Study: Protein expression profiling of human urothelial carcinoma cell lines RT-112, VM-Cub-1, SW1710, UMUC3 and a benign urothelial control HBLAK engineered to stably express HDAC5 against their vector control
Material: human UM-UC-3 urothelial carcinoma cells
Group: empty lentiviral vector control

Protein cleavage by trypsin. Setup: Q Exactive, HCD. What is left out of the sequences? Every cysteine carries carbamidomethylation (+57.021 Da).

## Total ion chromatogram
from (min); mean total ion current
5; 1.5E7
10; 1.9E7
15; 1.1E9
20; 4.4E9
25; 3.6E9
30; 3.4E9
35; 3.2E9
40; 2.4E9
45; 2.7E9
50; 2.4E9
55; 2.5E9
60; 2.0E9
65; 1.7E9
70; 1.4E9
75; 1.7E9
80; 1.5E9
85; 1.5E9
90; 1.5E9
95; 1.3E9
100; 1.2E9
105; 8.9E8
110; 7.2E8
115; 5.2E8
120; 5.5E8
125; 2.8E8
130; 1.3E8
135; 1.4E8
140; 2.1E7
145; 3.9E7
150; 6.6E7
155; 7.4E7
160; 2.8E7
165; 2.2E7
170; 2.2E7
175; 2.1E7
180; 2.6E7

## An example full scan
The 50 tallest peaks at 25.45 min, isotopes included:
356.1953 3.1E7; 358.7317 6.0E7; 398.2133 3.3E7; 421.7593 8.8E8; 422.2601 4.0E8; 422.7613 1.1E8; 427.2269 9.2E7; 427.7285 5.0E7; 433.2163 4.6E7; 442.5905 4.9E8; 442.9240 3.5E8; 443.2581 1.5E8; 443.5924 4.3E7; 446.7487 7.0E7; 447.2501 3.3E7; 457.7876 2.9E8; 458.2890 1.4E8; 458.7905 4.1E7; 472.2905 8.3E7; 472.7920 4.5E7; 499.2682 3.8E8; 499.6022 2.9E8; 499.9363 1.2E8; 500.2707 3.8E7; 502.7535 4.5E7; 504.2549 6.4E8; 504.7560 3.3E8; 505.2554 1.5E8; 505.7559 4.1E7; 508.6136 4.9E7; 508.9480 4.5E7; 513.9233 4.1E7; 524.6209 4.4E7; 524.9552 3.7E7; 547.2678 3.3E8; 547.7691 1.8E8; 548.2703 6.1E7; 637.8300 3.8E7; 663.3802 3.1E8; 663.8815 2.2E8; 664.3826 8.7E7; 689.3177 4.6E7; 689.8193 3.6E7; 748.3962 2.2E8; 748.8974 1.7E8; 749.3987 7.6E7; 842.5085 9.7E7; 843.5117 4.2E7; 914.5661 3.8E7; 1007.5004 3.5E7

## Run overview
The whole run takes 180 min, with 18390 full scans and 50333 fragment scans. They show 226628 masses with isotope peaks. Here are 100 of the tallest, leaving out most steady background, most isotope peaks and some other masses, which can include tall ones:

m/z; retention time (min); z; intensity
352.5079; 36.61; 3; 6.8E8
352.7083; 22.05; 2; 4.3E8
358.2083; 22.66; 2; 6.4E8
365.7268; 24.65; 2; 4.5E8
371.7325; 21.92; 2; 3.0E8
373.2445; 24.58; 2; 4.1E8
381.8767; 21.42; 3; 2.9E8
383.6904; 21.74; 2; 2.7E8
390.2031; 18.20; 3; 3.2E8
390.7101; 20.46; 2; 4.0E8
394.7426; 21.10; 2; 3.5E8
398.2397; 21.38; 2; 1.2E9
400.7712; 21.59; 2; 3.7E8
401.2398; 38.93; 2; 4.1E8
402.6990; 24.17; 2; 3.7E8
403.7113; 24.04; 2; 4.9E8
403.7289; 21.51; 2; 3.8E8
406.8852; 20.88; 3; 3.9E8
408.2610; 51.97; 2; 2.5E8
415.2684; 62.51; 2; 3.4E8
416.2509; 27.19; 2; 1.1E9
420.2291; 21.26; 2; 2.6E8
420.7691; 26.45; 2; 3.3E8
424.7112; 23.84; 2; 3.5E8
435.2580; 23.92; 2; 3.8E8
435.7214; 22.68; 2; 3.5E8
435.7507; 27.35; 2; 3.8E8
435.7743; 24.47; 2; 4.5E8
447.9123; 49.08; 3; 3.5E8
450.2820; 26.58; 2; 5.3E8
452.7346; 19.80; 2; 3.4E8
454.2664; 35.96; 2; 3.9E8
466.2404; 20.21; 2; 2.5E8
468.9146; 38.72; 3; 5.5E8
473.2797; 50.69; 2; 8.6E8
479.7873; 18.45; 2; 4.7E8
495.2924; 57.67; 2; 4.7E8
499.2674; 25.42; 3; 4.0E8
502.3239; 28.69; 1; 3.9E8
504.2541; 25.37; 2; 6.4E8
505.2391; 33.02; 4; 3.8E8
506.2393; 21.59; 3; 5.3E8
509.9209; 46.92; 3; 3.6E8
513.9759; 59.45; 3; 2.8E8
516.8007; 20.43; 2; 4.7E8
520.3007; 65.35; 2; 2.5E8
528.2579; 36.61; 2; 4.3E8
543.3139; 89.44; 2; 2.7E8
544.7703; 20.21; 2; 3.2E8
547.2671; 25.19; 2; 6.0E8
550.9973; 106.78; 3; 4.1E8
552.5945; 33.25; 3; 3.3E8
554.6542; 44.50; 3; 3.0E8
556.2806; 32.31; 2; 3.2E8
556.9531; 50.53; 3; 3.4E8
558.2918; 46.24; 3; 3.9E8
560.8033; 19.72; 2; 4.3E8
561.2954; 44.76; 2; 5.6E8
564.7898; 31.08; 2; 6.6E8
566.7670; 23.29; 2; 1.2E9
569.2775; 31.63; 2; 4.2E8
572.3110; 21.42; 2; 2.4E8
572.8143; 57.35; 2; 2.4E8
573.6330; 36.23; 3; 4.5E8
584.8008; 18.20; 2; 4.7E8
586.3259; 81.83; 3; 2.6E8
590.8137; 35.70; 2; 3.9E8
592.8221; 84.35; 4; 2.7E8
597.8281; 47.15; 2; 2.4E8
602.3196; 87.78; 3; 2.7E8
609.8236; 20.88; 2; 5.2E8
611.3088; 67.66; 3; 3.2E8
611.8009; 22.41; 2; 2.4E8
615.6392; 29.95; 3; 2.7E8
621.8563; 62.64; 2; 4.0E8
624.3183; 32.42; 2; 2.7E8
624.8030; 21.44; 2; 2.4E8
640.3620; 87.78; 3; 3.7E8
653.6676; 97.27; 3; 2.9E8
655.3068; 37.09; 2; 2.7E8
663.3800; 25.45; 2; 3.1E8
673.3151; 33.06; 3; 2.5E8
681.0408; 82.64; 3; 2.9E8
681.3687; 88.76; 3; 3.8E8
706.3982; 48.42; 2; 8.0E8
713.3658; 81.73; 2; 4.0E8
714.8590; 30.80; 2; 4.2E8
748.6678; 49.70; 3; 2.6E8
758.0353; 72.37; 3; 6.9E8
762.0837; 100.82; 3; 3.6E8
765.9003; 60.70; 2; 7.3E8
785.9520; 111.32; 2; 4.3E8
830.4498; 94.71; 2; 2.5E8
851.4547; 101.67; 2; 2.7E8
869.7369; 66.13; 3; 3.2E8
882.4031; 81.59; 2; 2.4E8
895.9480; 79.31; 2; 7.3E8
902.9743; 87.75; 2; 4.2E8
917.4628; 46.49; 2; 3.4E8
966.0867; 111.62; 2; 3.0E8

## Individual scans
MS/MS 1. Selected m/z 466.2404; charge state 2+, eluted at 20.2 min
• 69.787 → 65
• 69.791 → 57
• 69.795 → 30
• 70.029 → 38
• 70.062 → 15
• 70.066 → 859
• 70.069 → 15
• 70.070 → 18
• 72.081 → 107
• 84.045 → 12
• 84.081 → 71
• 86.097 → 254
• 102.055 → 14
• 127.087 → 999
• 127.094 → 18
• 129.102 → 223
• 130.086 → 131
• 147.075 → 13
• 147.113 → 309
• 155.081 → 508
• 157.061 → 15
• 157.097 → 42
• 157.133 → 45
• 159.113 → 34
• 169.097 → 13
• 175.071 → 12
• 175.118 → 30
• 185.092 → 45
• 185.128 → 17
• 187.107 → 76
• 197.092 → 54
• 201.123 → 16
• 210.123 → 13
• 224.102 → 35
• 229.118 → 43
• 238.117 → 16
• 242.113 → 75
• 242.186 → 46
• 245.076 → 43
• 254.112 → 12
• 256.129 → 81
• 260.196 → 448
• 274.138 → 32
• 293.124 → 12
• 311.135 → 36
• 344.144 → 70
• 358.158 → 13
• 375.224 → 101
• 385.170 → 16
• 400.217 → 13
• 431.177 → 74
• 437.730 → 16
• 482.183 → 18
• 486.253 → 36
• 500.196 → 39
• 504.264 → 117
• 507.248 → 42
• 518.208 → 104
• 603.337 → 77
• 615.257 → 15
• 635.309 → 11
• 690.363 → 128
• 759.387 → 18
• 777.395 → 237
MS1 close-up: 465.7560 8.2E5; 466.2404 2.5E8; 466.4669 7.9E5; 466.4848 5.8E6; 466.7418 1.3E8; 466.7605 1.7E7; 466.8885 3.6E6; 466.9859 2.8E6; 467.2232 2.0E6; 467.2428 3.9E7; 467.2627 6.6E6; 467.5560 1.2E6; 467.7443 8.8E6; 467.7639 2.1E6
Candidates, best first:
- GPSSVEDIK: secure
Protein: Nucleophosmin (NPM1, P06748)
Ion assignments: immonium P at 70.066, immonium V at 72.081, immonium E-H2O at 84.045, immonium K-NH3 at 84.081, immonium L/I at 86.097, immonium E at 102.055, a2 at 127.087, y1-H2O at 129.102, y1-NH3 at 130.086, internal SS-CO at 147.075, y1 at 147.113, b2 at 155.081, internal SS-H2O at 157.061, internal PS-CO at 157.097, internal SV-CO at 159.113, internal SV-H2O at 169.097, internal SS at 175.071, internal PS at 185.092, internal SV at 187.107, internal VE-CO at 201.123, b3-H2O at 224.102, internal VE at 229.118, b3 at 242.113, y2-H2O at 242.186, internal ED at 245.076, internal SSV-H2O at 256.129, y2 at 260.196, internal SSV at 274.138, b4-H2O at 311.135, internal VED at 344.144, internal EDI at 358.158, y3 at 375.224, internal SVED at 431.177, y8++ at 437.730, y4-H2O at 486.253, y4 at 504.264, y5 at 603.337, internal PSSVED at 615.257, y6 at 690.363, y7-H2O at 759.387, y7 at 777.395

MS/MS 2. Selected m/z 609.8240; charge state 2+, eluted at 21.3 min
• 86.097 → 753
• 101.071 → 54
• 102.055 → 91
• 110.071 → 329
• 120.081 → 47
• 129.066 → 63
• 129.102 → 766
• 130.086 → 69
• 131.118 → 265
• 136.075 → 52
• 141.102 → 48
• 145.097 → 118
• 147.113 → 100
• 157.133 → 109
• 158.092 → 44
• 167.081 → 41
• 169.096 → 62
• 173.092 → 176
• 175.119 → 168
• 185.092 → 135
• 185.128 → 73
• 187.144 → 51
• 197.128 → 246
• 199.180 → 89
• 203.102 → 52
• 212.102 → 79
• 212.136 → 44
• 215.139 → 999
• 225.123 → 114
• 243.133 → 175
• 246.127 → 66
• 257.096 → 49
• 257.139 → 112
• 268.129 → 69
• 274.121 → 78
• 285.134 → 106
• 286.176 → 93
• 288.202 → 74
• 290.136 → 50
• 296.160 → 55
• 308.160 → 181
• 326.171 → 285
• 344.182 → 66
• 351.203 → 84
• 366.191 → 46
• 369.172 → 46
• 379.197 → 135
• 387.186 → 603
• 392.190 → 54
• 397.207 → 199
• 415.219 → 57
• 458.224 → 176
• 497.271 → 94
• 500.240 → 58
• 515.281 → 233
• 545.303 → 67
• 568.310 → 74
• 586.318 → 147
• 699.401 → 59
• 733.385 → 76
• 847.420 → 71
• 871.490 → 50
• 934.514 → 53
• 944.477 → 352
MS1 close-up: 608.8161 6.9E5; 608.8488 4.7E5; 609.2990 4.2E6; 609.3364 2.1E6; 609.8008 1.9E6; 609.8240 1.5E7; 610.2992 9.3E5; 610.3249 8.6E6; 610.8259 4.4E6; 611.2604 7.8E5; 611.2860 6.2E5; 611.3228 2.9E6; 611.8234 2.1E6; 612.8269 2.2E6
Candidates, best first:
- HFVALSTNTTK: probable
Protein: Glucose-6-phosphate isomerase (GPI, P06744)
Ion assignments: immonium L/I at 86.097, immonium H at 110.071, immonium F at 120.081, y1-H2O at 129.102, y1-NH3 at 130.086, y1 at 147.113, a2 at 257.139, b2 at 285.134, y6++ at 326.171, b3-H2O at 366.191, y9 at 934.514

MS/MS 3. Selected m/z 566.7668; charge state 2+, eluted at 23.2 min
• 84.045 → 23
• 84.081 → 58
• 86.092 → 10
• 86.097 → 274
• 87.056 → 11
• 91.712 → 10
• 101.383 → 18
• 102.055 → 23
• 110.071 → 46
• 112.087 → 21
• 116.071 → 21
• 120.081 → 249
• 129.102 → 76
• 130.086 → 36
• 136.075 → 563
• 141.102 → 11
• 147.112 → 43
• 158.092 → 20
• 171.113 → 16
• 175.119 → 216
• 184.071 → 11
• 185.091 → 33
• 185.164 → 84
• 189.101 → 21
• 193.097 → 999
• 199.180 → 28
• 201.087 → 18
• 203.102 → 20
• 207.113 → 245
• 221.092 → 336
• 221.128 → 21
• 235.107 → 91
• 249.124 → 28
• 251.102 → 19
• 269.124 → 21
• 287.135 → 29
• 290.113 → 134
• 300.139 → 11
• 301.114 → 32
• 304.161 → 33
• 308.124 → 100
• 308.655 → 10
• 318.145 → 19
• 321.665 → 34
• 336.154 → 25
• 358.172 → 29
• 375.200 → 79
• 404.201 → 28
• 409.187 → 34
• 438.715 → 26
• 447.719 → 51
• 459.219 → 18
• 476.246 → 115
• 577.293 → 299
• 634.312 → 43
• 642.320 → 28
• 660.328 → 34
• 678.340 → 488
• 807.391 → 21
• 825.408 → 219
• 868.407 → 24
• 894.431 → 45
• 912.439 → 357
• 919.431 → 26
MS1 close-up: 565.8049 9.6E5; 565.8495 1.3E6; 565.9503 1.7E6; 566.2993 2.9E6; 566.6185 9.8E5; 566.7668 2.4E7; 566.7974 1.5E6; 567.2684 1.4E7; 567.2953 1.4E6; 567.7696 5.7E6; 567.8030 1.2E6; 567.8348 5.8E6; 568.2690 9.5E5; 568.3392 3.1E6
Candidates, best first:
- GYSFTTTAER: secure
Protein: Actin, cytoplasmic 2 (ACTG1, P63261) (or a close relative)
Ion assignments: immonium E-H2O at 84.045, immonium E at 102.055, immonium R-NH3 at 112.087, immonium F at 120.081, immonium Y at 136.075, y1-NH3 at 158.092, y1 at 175.119, internal TT-H2O at 185.091, a2 at 193.097, internal AE at 201.087, internal TT at 203.102, internal SF-CO at 207.113, b2 at 221.092, internal FT-CO at 221.128, internal SF at 235.107, internal FT at 249.124, internal YS at 251.102, y2-NH3 at 287.135, b3-H2O at 290.113, y2 at 304.161, b3 at 308.124, internal SFT-H2O at 318.145, internal SFT at 336.154, y3-NH3 at 358.172, y3 at 375.200, y7-H2O++ at 404.201, y8-H2O++ at 447.719, y4-NH3 at 459.219, y4 at 476.246, y5 at 577.293, y6-H2O at 660.328, y6 at 678.340, y7-H2O at 807.391, y7 at 825.408, y8-H2O at 894.431, y8 at 912.439

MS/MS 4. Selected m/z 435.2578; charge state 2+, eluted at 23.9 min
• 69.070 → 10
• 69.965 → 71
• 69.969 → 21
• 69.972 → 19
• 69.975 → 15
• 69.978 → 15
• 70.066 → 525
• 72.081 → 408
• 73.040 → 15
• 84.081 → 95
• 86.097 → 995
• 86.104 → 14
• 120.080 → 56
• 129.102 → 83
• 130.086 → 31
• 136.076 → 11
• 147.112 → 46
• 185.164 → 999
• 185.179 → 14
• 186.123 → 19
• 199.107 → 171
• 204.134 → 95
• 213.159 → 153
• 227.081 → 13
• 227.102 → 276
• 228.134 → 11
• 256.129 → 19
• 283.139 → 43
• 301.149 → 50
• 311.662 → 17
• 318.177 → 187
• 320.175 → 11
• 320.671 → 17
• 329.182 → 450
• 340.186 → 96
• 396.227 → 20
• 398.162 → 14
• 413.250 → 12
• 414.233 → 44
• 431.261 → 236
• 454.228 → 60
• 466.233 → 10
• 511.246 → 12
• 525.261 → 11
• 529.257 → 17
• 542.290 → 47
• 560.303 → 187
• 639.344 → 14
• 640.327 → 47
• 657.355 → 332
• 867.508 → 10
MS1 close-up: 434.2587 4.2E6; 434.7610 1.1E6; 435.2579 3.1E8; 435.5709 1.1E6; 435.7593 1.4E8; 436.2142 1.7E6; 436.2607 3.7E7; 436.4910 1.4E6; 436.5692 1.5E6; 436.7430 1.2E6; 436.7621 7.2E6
Candidates, best first:
- VIPELNGK: secure
Protein: Glyceraldehyde-3-phosphate dehydrogenase (GAPDH, P04406)
Ion assignments: immonium P at 70.066, immonium V at 72.081, immonium K-NH3 at 84.081, immonium L/I at 86.097, y1-H2O at 129.102, y1-NH3 at 130.086, y1 at 147.112, a2 at 185.164, y2-H2O at 186.123, internal PE-CO at 199.107, y2 at 204.134, b2 at 213.159, internal PE at 227.102, internal LN at 228.134, y3-NH3 at 301.149, y3 at 318.177, y6-H2O++ at 320.175, y6-NH3++ at 320.671, y6++ at 329.182, internal IPE at 340.186, y4-H2O at 413.250, y4-NH3 at 414.233, y4 at 431.261, internal PELN at 454.228, internal PELNG at 511.246, y5-H2O at 542.290, y5 at 560.303, y6-H2O at 639.344, y6-NH3 at 640.327, y6 at 657.355

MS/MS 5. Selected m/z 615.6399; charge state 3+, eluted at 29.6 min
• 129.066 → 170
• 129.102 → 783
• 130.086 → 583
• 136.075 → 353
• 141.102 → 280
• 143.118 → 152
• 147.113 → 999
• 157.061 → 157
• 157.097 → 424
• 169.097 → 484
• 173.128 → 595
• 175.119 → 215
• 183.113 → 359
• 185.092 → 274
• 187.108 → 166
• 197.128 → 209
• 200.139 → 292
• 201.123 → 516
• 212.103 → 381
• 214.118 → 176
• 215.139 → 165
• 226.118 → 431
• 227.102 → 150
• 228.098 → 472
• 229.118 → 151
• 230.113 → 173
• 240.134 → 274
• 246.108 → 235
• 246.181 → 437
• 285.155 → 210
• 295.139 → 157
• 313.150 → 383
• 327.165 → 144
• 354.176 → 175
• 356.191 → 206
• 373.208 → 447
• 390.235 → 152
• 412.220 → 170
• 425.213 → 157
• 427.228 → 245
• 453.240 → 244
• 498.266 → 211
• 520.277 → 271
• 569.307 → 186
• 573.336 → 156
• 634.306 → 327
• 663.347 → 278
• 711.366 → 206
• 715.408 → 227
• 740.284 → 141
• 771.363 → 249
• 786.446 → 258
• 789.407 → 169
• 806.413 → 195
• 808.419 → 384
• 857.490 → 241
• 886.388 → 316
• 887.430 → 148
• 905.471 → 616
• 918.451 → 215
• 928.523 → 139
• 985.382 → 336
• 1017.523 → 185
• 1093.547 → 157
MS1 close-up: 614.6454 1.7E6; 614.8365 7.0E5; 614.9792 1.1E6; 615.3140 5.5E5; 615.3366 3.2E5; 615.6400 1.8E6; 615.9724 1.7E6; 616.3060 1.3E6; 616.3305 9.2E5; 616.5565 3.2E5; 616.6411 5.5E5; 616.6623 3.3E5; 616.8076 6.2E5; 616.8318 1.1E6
Candidates, best first:
- LSLEGDHSTPPSAYGSVK: probable
Protein: Annexin A2 (ANXA2, P07355) (or a close relative)
Ion assignments: y1-H2O at 129.102, y1-NH3 at 130.086, immonium Y at 136.075, y1 at 147.113, a2 at 173.128, b2-H2O at 183.113, y4-NH3++ at 187.108, b2 at 201.123, y2 at 246.181, y4-NH3 at 373.208, y4 at 390.235, y9++ at 453.240, y7 at 711.366, y8 at 808.419, y9 at 905.471, y11 at 1093.547

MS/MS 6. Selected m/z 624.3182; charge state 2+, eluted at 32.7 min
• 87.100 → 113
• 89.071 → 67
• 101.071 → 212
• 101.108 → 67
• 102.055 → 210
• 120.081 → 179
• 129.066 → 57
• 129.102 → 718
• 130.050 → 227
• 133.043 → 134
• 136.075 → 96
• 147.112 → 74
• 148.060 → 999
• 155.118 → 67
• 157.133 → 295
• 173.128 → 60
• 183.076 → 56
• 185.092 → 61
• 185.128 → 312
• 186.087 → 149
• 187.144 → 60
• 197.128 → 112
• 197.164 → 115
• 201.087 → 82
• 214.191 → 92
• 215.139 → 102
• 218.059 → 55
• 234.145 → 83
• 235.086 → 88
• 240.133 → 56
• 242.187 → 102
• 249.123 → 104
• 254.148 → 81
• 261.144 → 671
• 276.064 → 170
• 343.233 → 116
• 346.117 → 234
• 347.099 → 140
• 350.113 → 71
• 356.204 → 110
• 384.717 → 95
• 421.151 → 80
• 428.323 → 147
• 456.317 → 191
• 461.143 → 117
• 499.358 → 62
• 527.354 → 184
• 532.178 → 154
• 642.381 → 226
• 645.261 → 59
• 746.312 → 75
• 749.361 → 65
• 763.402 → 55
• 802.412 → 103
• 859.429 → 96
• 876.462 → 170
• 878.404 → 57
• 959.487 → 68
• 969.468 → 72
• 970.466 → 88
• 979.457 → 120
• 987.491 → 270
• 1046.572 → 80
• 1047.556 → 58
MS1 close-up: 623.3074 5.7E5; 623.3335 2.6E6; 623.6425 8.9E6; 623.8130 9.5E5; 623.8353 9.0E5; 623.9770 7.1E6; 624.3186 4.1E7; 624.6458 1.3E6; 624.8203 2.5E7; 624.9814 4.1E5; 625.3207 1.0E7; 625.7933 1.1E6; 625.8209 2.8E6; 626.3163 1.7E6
Candidates, best first:
- KITIADCGQLE: secure
Protein: Peptidyl-prolyl cis-trans isomerase A (PPIA, P62937)
Ion assignments: immonium Q at 101.071, a1 at 101.108, immonium E at 102.055, y1-H2O at 130.050, immonium C(cam) at 133.043, y1 at 148.060, a2 at 214.191, b2 at 242.187, y2 at 261.144, b3 at 343.233, internal CGQ at 346.117, internal ADC at 347.099, a4 at 428.323, b4 at 456.317, internal DCGQ at 461.143, a5 at 499.358, b5 at 527.354, b6 at 642.381, b7 at 802.412, b8 at 859.429, b9-NH3 at 970.466, b9 at 987.491

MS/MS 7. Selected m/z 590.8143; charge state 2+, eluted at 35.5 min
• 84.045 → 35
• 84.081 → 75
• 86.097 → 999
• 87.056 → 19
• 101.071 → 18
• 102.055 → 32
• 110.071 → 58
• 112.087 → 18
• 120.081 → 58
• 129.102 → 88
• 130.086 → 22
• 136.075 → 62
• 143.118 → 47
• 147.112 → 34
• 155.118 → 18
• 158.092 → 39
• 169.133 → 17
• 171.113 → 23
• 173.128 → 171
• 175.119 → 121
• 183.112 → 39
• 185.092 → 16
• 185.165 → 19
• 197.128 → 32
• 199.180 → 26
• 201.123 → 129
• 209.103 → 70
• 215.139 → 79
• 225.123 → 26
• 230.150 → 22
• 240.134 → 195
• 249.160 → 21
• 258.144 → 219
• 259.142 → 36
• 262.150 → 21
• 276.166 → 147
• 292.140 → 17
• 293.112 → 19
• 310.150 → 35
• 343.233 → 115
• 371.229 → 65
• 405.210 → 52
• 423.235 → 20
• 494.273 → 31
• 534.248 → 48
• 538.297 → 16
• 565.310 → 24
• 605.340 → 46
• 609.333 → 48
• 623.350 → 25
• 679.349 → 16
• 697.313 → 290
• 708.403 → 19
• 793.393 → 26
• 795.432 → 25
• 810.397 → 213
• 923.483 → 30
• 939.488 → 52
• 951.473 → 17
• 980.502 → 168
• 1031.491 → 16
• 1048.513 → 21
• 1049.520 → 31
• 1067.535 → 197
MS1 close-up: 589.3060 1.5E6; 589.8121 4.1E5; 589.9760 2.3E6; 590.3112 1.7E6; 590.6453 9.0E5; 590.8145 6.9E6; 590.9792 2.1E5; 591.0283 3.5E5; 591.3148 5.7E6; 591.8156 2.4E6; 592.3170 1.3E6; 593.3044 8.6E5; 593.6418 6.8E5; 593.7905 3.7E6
Candidates, best first:
- ISGLIYEETR: secure
Protein: Histone H4 (H4C1, P62805)
Ion assignments: immonium E-H2O at 84.045, immonium L/I at 86.097, immonium E at 102.055, immonium R-NH3 at 112.087, immonium Y at 136.075, internal GL-CO at 143.118, y1-NH3 at 158.092, internal GL at 171.113, a2 at 173.128, y1 at 175.119, b2-H2O at 183.112, b2 at 201.123, a3 at 230.150, b3-H2O at 240.134, b3 at 258.144, y2-NH3 at 259.142, y2 at 276.166, internal YE at 293.112, a4 at 343.233, b4 at 371.229, y3 at 405.210, y4 at 534.248, y5 at 697.313, y6 at 810.397, y7 at 923.483, y8 at 980.502, y9-H2O at 1049.520, y9 at 1067.535
Probable co-eluting peptide: ELGSSVALYSR (2+), giving y2 at 262.150, y4 at 538.297, y5 at 609.333, y6 at 708.403, y7 at 795.432, y9 at 939.488

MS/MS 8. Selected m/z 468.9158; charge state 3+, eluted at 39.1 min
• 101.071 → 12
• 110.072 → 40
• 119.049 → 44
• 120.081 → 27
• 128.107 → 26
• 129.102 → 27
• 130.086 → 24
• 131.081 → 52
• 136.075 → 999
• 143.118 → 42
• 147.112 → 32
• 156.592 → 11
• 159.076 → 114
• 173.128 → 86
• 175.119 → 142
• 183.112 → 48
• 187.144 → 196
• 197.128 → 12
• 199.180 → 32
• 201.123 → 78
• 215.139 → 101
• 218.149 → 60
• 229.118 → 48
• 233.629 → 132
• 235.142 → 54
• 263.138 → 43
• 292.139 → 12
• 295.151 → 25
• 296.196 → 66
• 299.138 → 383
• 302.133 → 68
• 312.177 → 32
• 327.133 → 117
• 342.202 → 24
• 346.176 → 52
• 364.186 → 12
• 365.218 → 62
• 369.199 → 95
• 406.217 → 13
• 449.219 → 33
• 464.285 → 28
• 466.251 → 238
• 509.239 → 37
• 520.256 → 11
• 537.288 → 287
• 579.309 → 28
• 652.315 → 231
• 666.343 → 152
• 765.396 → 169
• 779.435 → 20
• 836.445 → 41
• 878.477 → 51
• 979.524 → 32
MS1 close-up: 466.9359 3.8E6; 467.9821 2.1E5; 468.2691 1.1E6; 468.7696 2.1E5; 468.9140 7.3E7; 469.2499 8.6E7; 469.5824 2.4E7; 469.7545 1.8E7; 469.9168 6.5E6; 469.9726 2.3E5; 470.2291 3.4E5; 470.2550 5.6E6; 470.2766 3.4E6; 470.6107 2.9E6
Candidates, best first:
- YYVTIIDAPGHR: secure
Protein: Elongation factor 1-alpha 1 (EEF1A1, P68104) (or a close relative)
Ion assignments: immonium H at 110.072, immonium Y at 136.075, y2++ at 156.592, internal VT-CO at 173.128, y1 at 175.119, internal VT-H2O at 183.112, internal TI-CO at 187.144, internal TI-H2O at 197.128, internal VT at 201.123, internal TI at 215.139, internal ID at 229.118, y4++ at 233.629, internal YV-CO at 235.142, internal YV at 263.138, internal PGH at 292.139, y2-NH3 at 295.151, a2 at 299.138, y2 at 312.177, b2 at 327.133, internal IID at 342.202, internal YVT-H2O at 346.176, internal YVT at 364.186, y3 at 369.199, y4 at 466.251, b4-H2O at 509.239, y5 at 537.288, y6 at 652.315, y7 at 765.396, y8 at 878.477, y9 at 979.524

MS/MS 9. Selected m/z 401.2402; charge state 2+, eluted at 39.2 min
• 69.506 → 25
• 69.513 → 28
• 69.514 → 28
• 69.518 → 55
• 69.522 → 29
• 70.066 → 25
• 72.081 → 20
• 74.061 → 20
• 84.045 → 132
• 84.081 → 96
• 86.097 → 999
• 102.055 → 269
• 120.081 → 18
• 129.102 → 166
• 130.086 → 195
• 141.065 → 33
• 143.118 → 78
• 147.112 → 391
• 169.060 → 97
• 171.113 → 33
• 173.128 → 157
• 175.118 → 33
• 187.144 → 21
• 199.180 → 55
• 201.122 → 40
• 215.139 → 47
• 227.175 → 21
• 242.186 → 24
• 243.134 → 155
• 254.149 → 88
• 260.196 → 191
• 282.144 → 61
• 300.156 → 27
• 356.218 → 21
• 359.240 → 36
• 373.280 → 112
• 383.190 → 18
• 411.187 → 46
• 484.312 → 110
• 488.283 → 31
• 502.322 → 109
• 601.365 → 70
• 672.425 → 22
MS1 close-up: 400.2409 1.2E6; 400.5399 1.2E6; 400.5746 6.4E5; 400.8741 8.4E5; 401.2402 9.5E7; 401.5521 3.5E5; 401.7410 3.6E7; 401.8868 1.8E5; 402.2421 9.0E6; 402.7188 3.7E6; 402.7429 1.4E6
Candidates, best first:
- EGLELLK: probable
Protein: Alpha-enolase (ENO1, P06733) (or a close relative)
Ion assignments: immonium E-H2O at 84.045, immonium K-NH3 at 84.081, immonium L/I at 86.097, a1 at 102.055, y1-H2O at 129.102, y1-NH3 at 130.086, internal GL-CO at 143.118, y1 at 147.112, b2-H2O at 169.060, internal GL at 171.113, internal LL-CO at 199.180, internal LE-CO at 215.139, internal LL at 227.175, y2-H2O at 242.186, internal LE at 243.134, y2 at 260.196, b3-H2O at 282.144, b3 at 300.156, internal LEL at 356.218, y3 at 373.280, b4-H2O at 411.187, y4-H2O at 484.312, y4 at 502.322, y6 at 672.425

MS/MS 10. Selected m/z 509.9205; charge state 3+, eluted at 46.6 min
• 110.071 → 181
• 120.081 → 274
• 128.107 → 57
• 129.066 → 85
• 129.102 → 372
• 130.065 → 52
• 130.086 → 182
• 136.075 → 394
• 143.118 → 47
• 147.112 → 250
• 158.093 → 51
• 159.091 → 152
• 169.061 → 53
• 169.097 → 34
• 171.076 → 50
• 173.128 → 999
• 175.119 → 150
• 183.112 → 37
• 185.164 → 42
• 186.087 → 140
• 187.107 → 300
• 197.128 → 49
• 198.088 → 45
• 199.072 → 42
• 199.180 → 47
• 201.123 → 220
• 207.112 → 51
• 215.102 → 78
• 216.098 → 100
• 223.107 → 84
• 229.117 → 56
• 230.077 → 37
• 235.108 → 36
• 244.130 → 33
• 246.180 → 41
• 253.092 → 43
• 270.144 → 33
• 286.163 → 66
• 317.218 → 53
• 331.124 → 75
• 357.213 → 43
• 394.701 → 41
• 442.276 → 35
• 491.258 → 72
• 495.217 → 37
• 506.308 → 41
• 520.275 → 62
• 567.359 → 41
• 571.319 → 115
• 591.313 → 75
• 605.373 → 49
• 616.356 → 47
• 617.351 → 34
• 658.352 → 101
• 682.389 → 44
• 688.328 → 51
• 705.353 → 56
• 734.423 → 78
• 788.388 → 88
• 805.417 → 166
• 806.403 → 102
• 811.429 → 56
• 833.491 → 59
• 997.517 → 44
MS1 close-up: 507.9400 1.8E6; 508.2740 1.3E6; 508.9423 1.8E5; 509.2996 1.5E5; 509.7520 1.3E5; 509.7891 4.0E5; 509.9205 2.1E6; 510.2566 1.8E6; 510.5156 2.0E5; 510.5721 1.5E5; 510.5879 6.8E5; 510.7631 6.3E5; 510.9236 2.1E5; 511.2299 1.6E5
Candidates, best first:
- SLTNDWEDHLAVK: secure
Protein: Heat shock protein HSP 90-alpha (HSP90AA1, P07900) (or a close relative)
Ion assignments: immonium H at 110.071, y1-H2O at 129.102, y1-NH3 at 130.086, y1 at 147.112, immonium W at 159.091, a2 at 173.128, b2-H2O at 183.112, b2 at 201.123, y2 at 246.180, y3 at 317.218, internal TND at 331.124, internal EDHL at 495.217, y5 at 567.359, y6 at 682.389, y7 at 811.429, y8 at 997.517

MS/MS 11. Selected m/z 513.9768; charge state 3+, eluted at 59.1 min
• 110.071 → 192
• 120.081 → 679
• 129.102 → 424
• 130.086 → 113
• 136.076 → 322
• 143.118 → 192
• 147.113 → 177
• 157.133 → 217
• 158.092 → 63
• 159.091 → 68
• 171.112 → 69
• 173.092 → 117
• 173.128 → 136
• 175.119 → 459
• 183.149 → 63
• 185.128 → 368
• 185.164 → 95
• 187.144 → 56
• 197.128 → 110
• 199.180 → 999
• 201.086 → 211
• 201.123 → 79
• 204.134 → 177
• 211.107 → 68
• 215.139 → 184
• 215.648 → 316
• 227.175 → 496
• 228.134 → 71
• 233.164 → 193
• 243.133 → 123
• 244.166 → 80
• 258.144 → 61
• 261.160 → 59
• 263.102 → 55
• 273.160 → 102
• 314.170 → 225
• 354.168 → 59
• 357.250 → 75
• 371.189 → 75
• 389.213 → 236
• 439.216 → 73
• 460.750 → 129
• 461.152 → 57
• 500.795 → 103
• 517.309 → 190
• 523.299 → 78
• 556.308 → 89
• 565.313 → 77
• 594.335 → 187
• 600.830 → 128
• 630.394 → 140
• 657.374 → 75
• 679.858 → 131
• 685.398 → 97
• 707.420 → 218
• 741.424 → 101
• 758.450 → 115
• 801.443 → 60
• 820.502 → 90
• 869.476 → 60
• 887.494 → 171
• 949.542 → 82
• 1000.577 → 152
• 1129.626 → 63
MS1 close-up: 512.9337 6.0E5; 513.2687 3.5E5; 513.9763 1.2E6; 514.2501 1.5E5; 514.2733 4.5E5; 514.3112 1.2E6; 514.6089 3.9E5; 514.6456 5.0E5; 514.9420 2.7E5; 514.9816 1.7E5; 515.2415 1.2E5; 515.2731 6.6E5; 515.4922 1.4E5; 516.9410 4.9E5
Candidates, best first:
- ILLAELEQLKGQGK: secure
Protein: Vimentin (VIM, P08670)
Ion assignments: y1-H2O at 129.102, y1-NH3 at 130.086, y1 at 147.113, a2 at 199.180, y2 at 204.134, b2 at 227.175, internal LAE at 314.170, internal LEQ at 371.189, y4 at 389.213, y9++ at 500.795, y5 at 517.309, y10-H2O++ at 556.308, y10++ at 565.313, y11++ at 600.830, y6 at 630.394, y12++ at 657.374, y7-NH3 at 741.424, y7 at 758.450, y8-H2O at 869.476, y8 at 887.494, y9 at 1000.577, y10 at 1129.626

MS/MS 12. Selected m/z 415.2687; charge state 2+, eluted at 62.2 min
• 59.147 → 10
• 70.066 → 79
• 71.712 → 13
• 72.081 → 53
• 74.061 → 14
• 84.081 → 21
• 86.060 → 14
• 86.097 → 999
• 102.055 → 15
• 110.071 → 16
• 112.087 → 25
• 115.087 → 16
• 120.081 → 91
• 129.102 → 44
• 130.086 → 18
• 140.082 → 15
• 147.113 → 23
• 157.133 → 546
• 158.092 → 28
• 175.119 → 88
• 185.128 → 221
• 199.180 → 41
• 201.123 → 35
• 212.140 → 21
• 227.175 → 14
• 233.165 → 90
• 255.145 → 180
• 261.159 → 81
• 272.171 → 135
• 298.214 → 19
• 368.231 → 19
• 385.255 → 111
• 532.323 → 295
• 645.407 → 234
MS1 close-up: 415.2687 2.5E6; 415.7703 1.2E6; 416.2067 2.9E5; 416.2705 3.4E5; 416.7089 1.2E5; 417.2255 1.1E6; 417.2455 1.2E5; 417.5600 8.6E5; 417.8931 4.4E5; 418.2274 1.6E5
Candidates, best first:
- ALLFIPR: secure
Protein: Heat shock protein HSP 90-beta (HSP90AB1, P08238) (or a close relative)
Ion assignments: immonium P at 70.066, immonium L/I at 86.097, immonium R-NH3 at 112.087, immonium F at 120.081, a2 at 157.133, y1-NH3 at 158.092, y1 at 175.119, b2 at 185.128, internal LL-CO at 199.180, internal LL at 227.175, internal LF-CO at 233.165, y2-NH3 at 255.145, internal LF at 261.159, y2 at 272.171, b3 at 298.214, y3-NH3 at 368.231, y3 at 385.255, y4 at 532.323, y5 at 645.407

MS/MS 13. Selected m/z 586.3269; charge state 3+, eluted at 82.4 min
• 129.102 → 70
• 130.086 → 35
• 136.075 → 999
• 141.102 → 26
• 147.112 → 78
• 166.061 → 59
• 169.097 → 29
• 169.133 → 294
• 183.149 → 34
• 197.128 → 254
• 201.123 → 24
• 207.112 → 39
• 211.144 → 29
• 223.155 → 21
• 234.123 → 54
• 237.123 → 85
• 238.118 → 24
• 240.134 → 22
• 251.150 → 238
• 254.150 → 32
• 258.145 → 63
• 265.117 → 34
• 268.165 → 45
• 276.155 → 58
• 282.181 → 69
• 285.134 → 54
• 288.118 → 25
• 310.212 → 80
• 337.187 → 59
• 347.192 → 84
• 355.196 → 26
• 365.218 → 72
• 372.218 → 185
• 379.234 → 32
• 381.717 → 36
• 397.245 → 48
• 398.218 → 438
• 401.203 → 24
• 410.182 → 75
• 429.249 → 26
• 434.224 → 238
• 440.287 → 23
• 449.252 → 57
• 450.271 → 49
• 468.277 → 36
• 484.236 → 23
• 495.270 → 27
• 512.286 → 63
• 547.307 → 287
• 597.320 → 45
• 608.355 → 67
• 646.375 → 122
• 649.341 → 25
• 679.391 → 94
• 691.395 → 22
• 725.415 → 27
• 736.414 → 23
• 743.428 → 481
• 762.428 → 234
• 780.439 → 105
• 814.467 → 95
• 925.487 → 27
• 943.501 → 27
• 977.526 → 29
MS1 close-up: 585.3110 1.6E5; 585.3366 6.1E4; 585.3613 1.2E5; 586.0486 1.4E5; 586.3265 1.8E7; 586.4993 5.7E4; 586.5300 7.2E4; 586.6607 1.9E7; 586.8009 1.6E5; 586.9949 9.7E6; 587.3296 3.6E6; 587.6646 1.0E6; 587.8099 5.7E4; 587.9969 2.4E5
Candidates, best first:
- IHFPLATYAPVISAEK: secure
Protein: Tubulin alpha-1A chain (TUBA1A, Q71U36) (or a close relative)
Ion assignments: y1-H2O at 129.102, y1-NH3 at 130.086, immonium Y at 136.075, internal AP-CO at 141.102, y1 at 147.112, internal AP at 169.097, internal PV-CO at 169.133, internal PL-CO at 183.149, internal PV at 197.128, internal IS at 201.123, internal PL at 211.144, a2 at 223.155, internal TY-CO at 237.123, b2 at 251.150, y2-H2O at 258.145, internal TY at 265.117, internal APV at 268.165, y2 at 276.155, internal PLA at 282.181, internal HF at 285.134, internal SAE at 288.118, internal PVI at 310.212, y3 at 347.192, y7++ at 372.218, b7-H2O++ at 381.717, internal PVIS at 397.245, b3 at 398.218, internal ISAE at 401.203, internal FPLA at 429.249, y4 at 434.224, b4 at 495.270, y5 at 547.307, internal PVISAE at 597.320, b5 at 608.355, y6 at 646.375, b6 at 679.391, y7-H2O at 725.415, y7 at 743.428, b7-H2O at 762.428, b7 at 780.439, y8 at 814.467, b8-H2O at 925.487, b8 at 943.501, y9 at 977.526

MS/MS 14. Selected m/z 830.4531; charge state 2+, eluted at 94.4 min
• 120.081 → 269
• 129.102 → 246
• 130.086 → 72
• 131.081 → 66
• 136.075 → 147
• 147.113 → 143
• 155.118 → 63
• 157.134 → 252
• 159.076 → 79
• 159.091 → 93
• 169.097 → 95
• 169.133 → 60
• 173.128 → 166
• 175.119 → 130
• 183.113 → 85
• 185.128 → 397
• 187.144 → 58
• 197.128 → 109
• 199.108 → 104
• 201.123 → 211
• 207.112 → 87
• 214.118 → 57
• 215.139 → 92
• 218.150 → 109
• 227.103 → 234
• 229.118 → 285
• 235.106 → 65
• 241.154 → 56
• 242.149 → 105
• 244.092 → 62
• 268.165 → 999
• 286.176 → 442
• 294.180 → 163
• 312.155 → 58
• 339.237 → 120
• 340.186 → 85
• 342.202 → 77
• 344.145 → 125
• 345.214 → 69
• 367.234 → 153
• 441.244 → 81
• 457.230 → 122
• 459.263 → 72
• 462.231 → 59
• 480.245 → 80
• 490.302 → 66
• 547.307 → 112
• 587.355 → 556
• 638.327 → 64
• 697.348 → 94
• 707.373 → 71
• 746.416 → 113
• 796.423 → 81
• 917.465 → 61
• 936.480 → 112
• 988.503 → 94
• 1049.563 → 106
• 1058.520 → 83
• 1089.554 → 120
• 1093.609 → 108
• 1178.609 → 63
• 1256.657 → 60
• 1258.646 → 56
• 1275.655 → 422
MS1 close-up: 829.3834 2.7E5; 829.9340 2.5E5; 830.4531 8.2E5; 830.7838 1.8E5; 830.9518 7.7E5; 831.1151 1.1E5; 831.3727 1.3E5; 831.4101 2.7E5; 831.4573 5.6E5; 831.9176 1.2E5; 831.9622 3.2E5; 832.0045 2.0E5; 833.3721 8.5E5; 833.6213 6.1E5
Candidates, best first:
- ALTVPELTQQVFDAK: secure
Protein: Tubulin beta chain (TUBB, P07437)
Ion assignments: immonium F at 120.081, y1-H2O at 129.102, y1-NH3 at 130.086, y1 at 147.113, a2 at 157.134, internal VP-CO at 169.133, b2 at 185.128, internal LT-CO at 187.144, internal VP at 197.128, internal PE-CO at 199.108, y2-NH3 at 201.123, internal LT at 215.139, y2 at 218.150, internal PE at 227.103, b3-H2O at 268.165, b3 at 286.176, internal PEL at 340.186, b4-H2O at 367.234, y4-H2O at 462.231, y4 at 480.245, y11++ at 638.327, internal PELTQQ at 697.348, y6 at 707.373, y8 at 936.480, y9 at 1049.563, y10 at 1178.609, y11 at 1275.655

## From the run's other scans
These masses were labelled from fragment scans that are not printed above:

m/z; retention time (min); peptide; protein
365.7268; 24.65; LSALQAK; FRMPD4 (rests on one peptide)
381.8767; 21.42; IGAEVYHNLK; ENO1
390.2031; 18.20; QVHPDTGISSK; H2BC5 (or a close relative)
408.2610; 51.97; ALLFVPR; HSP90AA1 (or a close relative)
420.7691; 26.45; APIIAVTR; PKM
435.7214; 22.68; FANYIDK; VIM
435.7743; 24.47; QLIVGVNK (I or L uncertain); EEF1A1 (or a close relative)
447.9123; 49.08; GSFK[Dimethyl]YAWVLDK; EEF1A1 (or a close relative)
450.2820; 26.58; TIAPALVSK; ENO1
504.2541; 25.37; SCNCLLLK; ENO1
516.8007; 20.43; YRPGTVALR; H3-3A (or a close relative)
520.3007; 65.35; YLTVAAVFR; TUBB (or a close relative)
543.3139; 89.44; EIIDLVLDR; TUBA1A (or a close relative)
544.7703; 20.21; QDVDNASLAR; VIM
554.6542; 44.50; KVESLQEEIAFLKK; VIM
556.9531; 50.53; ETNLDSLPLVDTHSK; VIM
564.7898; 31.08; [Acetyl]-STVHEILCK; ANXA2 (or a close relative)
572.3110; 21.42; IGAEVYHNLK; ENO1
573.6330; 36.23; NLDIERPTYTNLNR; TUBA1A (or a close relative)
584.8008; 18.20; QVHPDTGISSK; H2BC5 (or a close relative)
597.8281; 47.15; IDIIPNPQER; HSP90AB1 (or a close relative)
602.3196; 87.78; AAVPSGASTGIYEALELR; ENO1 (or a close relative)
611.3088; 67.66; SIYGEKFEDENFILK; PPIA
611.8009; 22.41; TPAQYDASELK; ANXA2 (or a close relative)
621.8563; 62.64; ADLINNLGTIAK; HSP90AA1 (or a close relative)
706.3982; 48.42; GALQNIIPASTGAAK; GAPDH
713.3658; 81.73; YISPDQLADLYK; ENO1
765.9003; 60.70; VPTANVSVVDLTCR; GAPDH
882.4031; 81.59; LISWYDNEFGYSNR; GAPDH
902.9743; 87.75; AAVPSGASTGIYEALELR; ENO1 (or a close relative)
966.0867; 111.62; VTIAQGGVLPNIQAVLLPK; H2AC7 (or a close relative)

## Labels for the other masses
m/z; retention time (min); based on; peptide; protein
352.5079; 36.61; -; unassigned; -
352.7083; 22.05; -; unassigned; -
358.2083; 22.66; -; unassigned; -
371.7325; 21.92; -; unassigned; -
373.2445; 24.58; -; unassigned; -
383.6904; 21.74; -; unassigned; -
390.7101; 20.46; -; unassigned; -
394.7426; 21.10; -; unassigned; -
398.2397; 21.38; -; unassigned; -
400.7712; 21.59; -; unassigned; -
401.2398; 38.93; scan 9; EGLELLK; ENO1 (or a close relative)
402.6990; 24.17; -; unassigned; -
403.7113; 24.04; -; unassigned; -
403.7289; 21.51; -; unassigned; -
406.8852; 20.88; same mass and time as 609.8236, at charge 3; HFVALSTNTTK; GPI
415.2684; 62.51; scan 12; ALLFIPR; HSP90AB1 (or a close relative)
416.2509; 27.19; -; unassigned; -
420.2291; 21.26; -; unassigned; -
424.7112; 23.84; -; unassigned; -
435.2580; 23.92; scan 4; VIPELNGK; GAPDH
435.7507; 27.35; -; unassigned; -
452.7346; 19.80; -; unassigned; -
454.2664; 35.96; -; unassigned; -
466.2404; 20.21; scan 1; GPSSVEDIK; NPM1
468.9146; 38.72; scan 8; YYVTIIDAPGHR; EEF1A1 (or a close relative)
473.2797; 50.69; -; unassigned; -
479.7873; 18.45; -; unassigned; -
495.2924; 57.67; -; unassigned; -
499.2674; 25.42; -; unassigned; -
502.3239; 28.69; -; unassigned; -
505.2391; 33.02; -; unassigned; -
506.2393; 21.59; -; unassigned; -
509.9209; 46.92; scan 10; SLTNDWEDHLAVK; HSP90AA1 (or a close relative)
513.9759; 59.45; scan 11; ILLAELEQLKGQGK; VIM
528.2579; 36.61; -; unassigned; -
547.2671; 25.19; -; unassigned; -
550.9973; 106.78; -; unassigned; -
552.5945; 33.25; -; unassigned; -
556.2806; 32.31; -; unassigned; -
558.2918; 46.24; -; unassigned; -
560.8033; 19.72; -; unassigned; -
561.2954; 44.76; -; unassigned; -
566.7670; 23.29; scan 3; GYSFTTTAER; ACTG1 (or a close relative)
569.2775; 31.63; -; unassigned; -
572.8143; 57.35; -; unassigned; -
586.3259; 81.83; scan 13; IHFPLATYAPVISAEK; TUBA1A (or a close relative)
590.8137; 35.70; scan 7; ISGLIYEETR; H4C1
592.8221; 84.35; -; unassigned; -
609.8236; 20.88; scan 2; HFVALSTNTTK; GPI
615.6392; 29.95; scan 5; LSLEGDHSTPPSAYGSVK; ANXA2 (or a close relative)
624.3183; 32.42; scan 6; KITIADCGQLE; PPIA
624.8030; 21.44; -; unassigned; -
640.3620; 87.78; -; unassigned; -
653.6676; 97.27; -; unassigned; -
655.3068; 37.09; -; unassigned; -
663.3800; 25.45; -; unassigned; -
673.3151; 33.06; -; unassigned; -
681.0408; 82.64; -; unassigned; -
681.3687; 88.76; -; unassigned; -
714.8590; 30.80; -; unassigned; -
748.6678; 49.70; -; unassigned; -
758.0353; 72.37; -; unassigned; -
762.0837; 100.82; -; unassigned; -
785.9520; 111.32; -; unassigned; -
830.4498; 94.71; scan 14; ALTVPELTQQVFDAK; TUBB
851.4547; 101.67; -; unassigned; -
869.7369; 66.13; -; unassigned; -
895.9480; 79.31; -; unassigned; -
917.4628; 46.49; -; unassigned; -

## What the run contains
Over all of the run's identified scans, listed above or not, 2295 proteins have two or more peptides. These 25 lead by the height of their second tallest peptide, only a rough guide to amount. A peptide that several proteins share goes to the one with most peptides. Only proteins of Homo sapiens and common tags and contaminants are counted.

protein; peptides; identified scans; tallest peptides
Actin, cytoplasmic 2 (ACTG1, P63261); 27; 92; 1.5E9 1.4E9 1.2E9
Elongation factor 1-alpha 1 (EEF1A1, P68104) (or a close relative); 26; 74; 1.2E9 8.9E8 8.8E8
Glyceraldehyde-3-phosphate dehydrogenase (GAPDH, P04406); 28; 80; 8.0E8 7.3E8 3.8E8
Histone H2A type 1-D (H2AC7, P20671) (or a close relative); 6; 14; 6.8E8 5.9E8 3.0E8
Alpha-enolase (ENO1, P06733); 36; 98; 6.4E8 5.3E8 4.2E8
Histone H2B type 1-D (H2BC5, P58876) (or a close relative); 9; 28; 1.6E9 4.7E8 2.2E7
Tubulin alpha-1A chain (TUBA1A, Q71U36) (or a close relative); 26; 72; 4.7E8 4.5E8 2.7E8
Heat shock protein HSP 90-alpha (HSP90AA1, P07900); 47; 101; 4.2E8 4.0E8 3.6E8
Histone H4 (H4C1, P62805); 13; 41; 4.7E8 3.9E8 4.9E7
Histone H3.3 (H3-3A, P84243); 6; 9; 4.7E8 3.7E8 2.5E7
Vimentin (VIM, P08670); 50; 147; 3.5E8 3.4E8 3.2E8
Peptidyl-prolyl cis-trans isomerase A (PPIA, P62937); 12; 38; 3.6E8 3.2E8 2.7E8
Annexin A2 (ANXA2, P07355); 29; 79; 6.6E8 2.7E8 2.4E8
Tubulin beta chain (TUBB, P07437); 28; 58; 2.5E8 2.5E8 2.2E8
Heat shock cognate 71 kDa protein (HSPA8, P11142); 34; 64; 2.6E8 2.4E8 1.8E8
Heat shock protein HSP 90-beta (HSP90AB1, P08238); 31; 64; 3.4E8 2.4E8 1.6E8
L-lactate dehydrogenase A chain (LDHA, P00338); 18; 33; 2.1E8 2.0E8 1.4E8
Nucleophosmin (NPM1, P06748); 9; 17; 2.5E8 1.9E8 1.3E7
Pyruvate kinase PKM (PKM, P14618); 32; 58; 3.3E8 1.7E8 1.5E8
L-lactate dehydrogenase B chain (LDHB, P07195); 17; 37; 2.4E8 1.7E8 1.5E8
Peroxiredoxin-1 (PRDX1, Q06830); 14; 17; 1.8E8 1.7E8 1.5E8
Heterogeneous nuclear ribonucleoproteins A2/B1 (HNRNPA2B1, P22626); 18; 35; 1.9E8 1.6E8 1.2E8
Stress-70 protein, mitochondrial (HSPA9, P38646); 30; 62; 1.4E8 1.4E8 9.8E7
ATP synthase F(1) complex subunit alpha, mitochondrial (ATP5F1A, P25705); 23; 41; 1.4E8 1.4E8 9.5E7
Small ribosomal subunit protein uS2 (RPSA, P08865); 15; 24; 1.4E8 1.3E8 8.2E7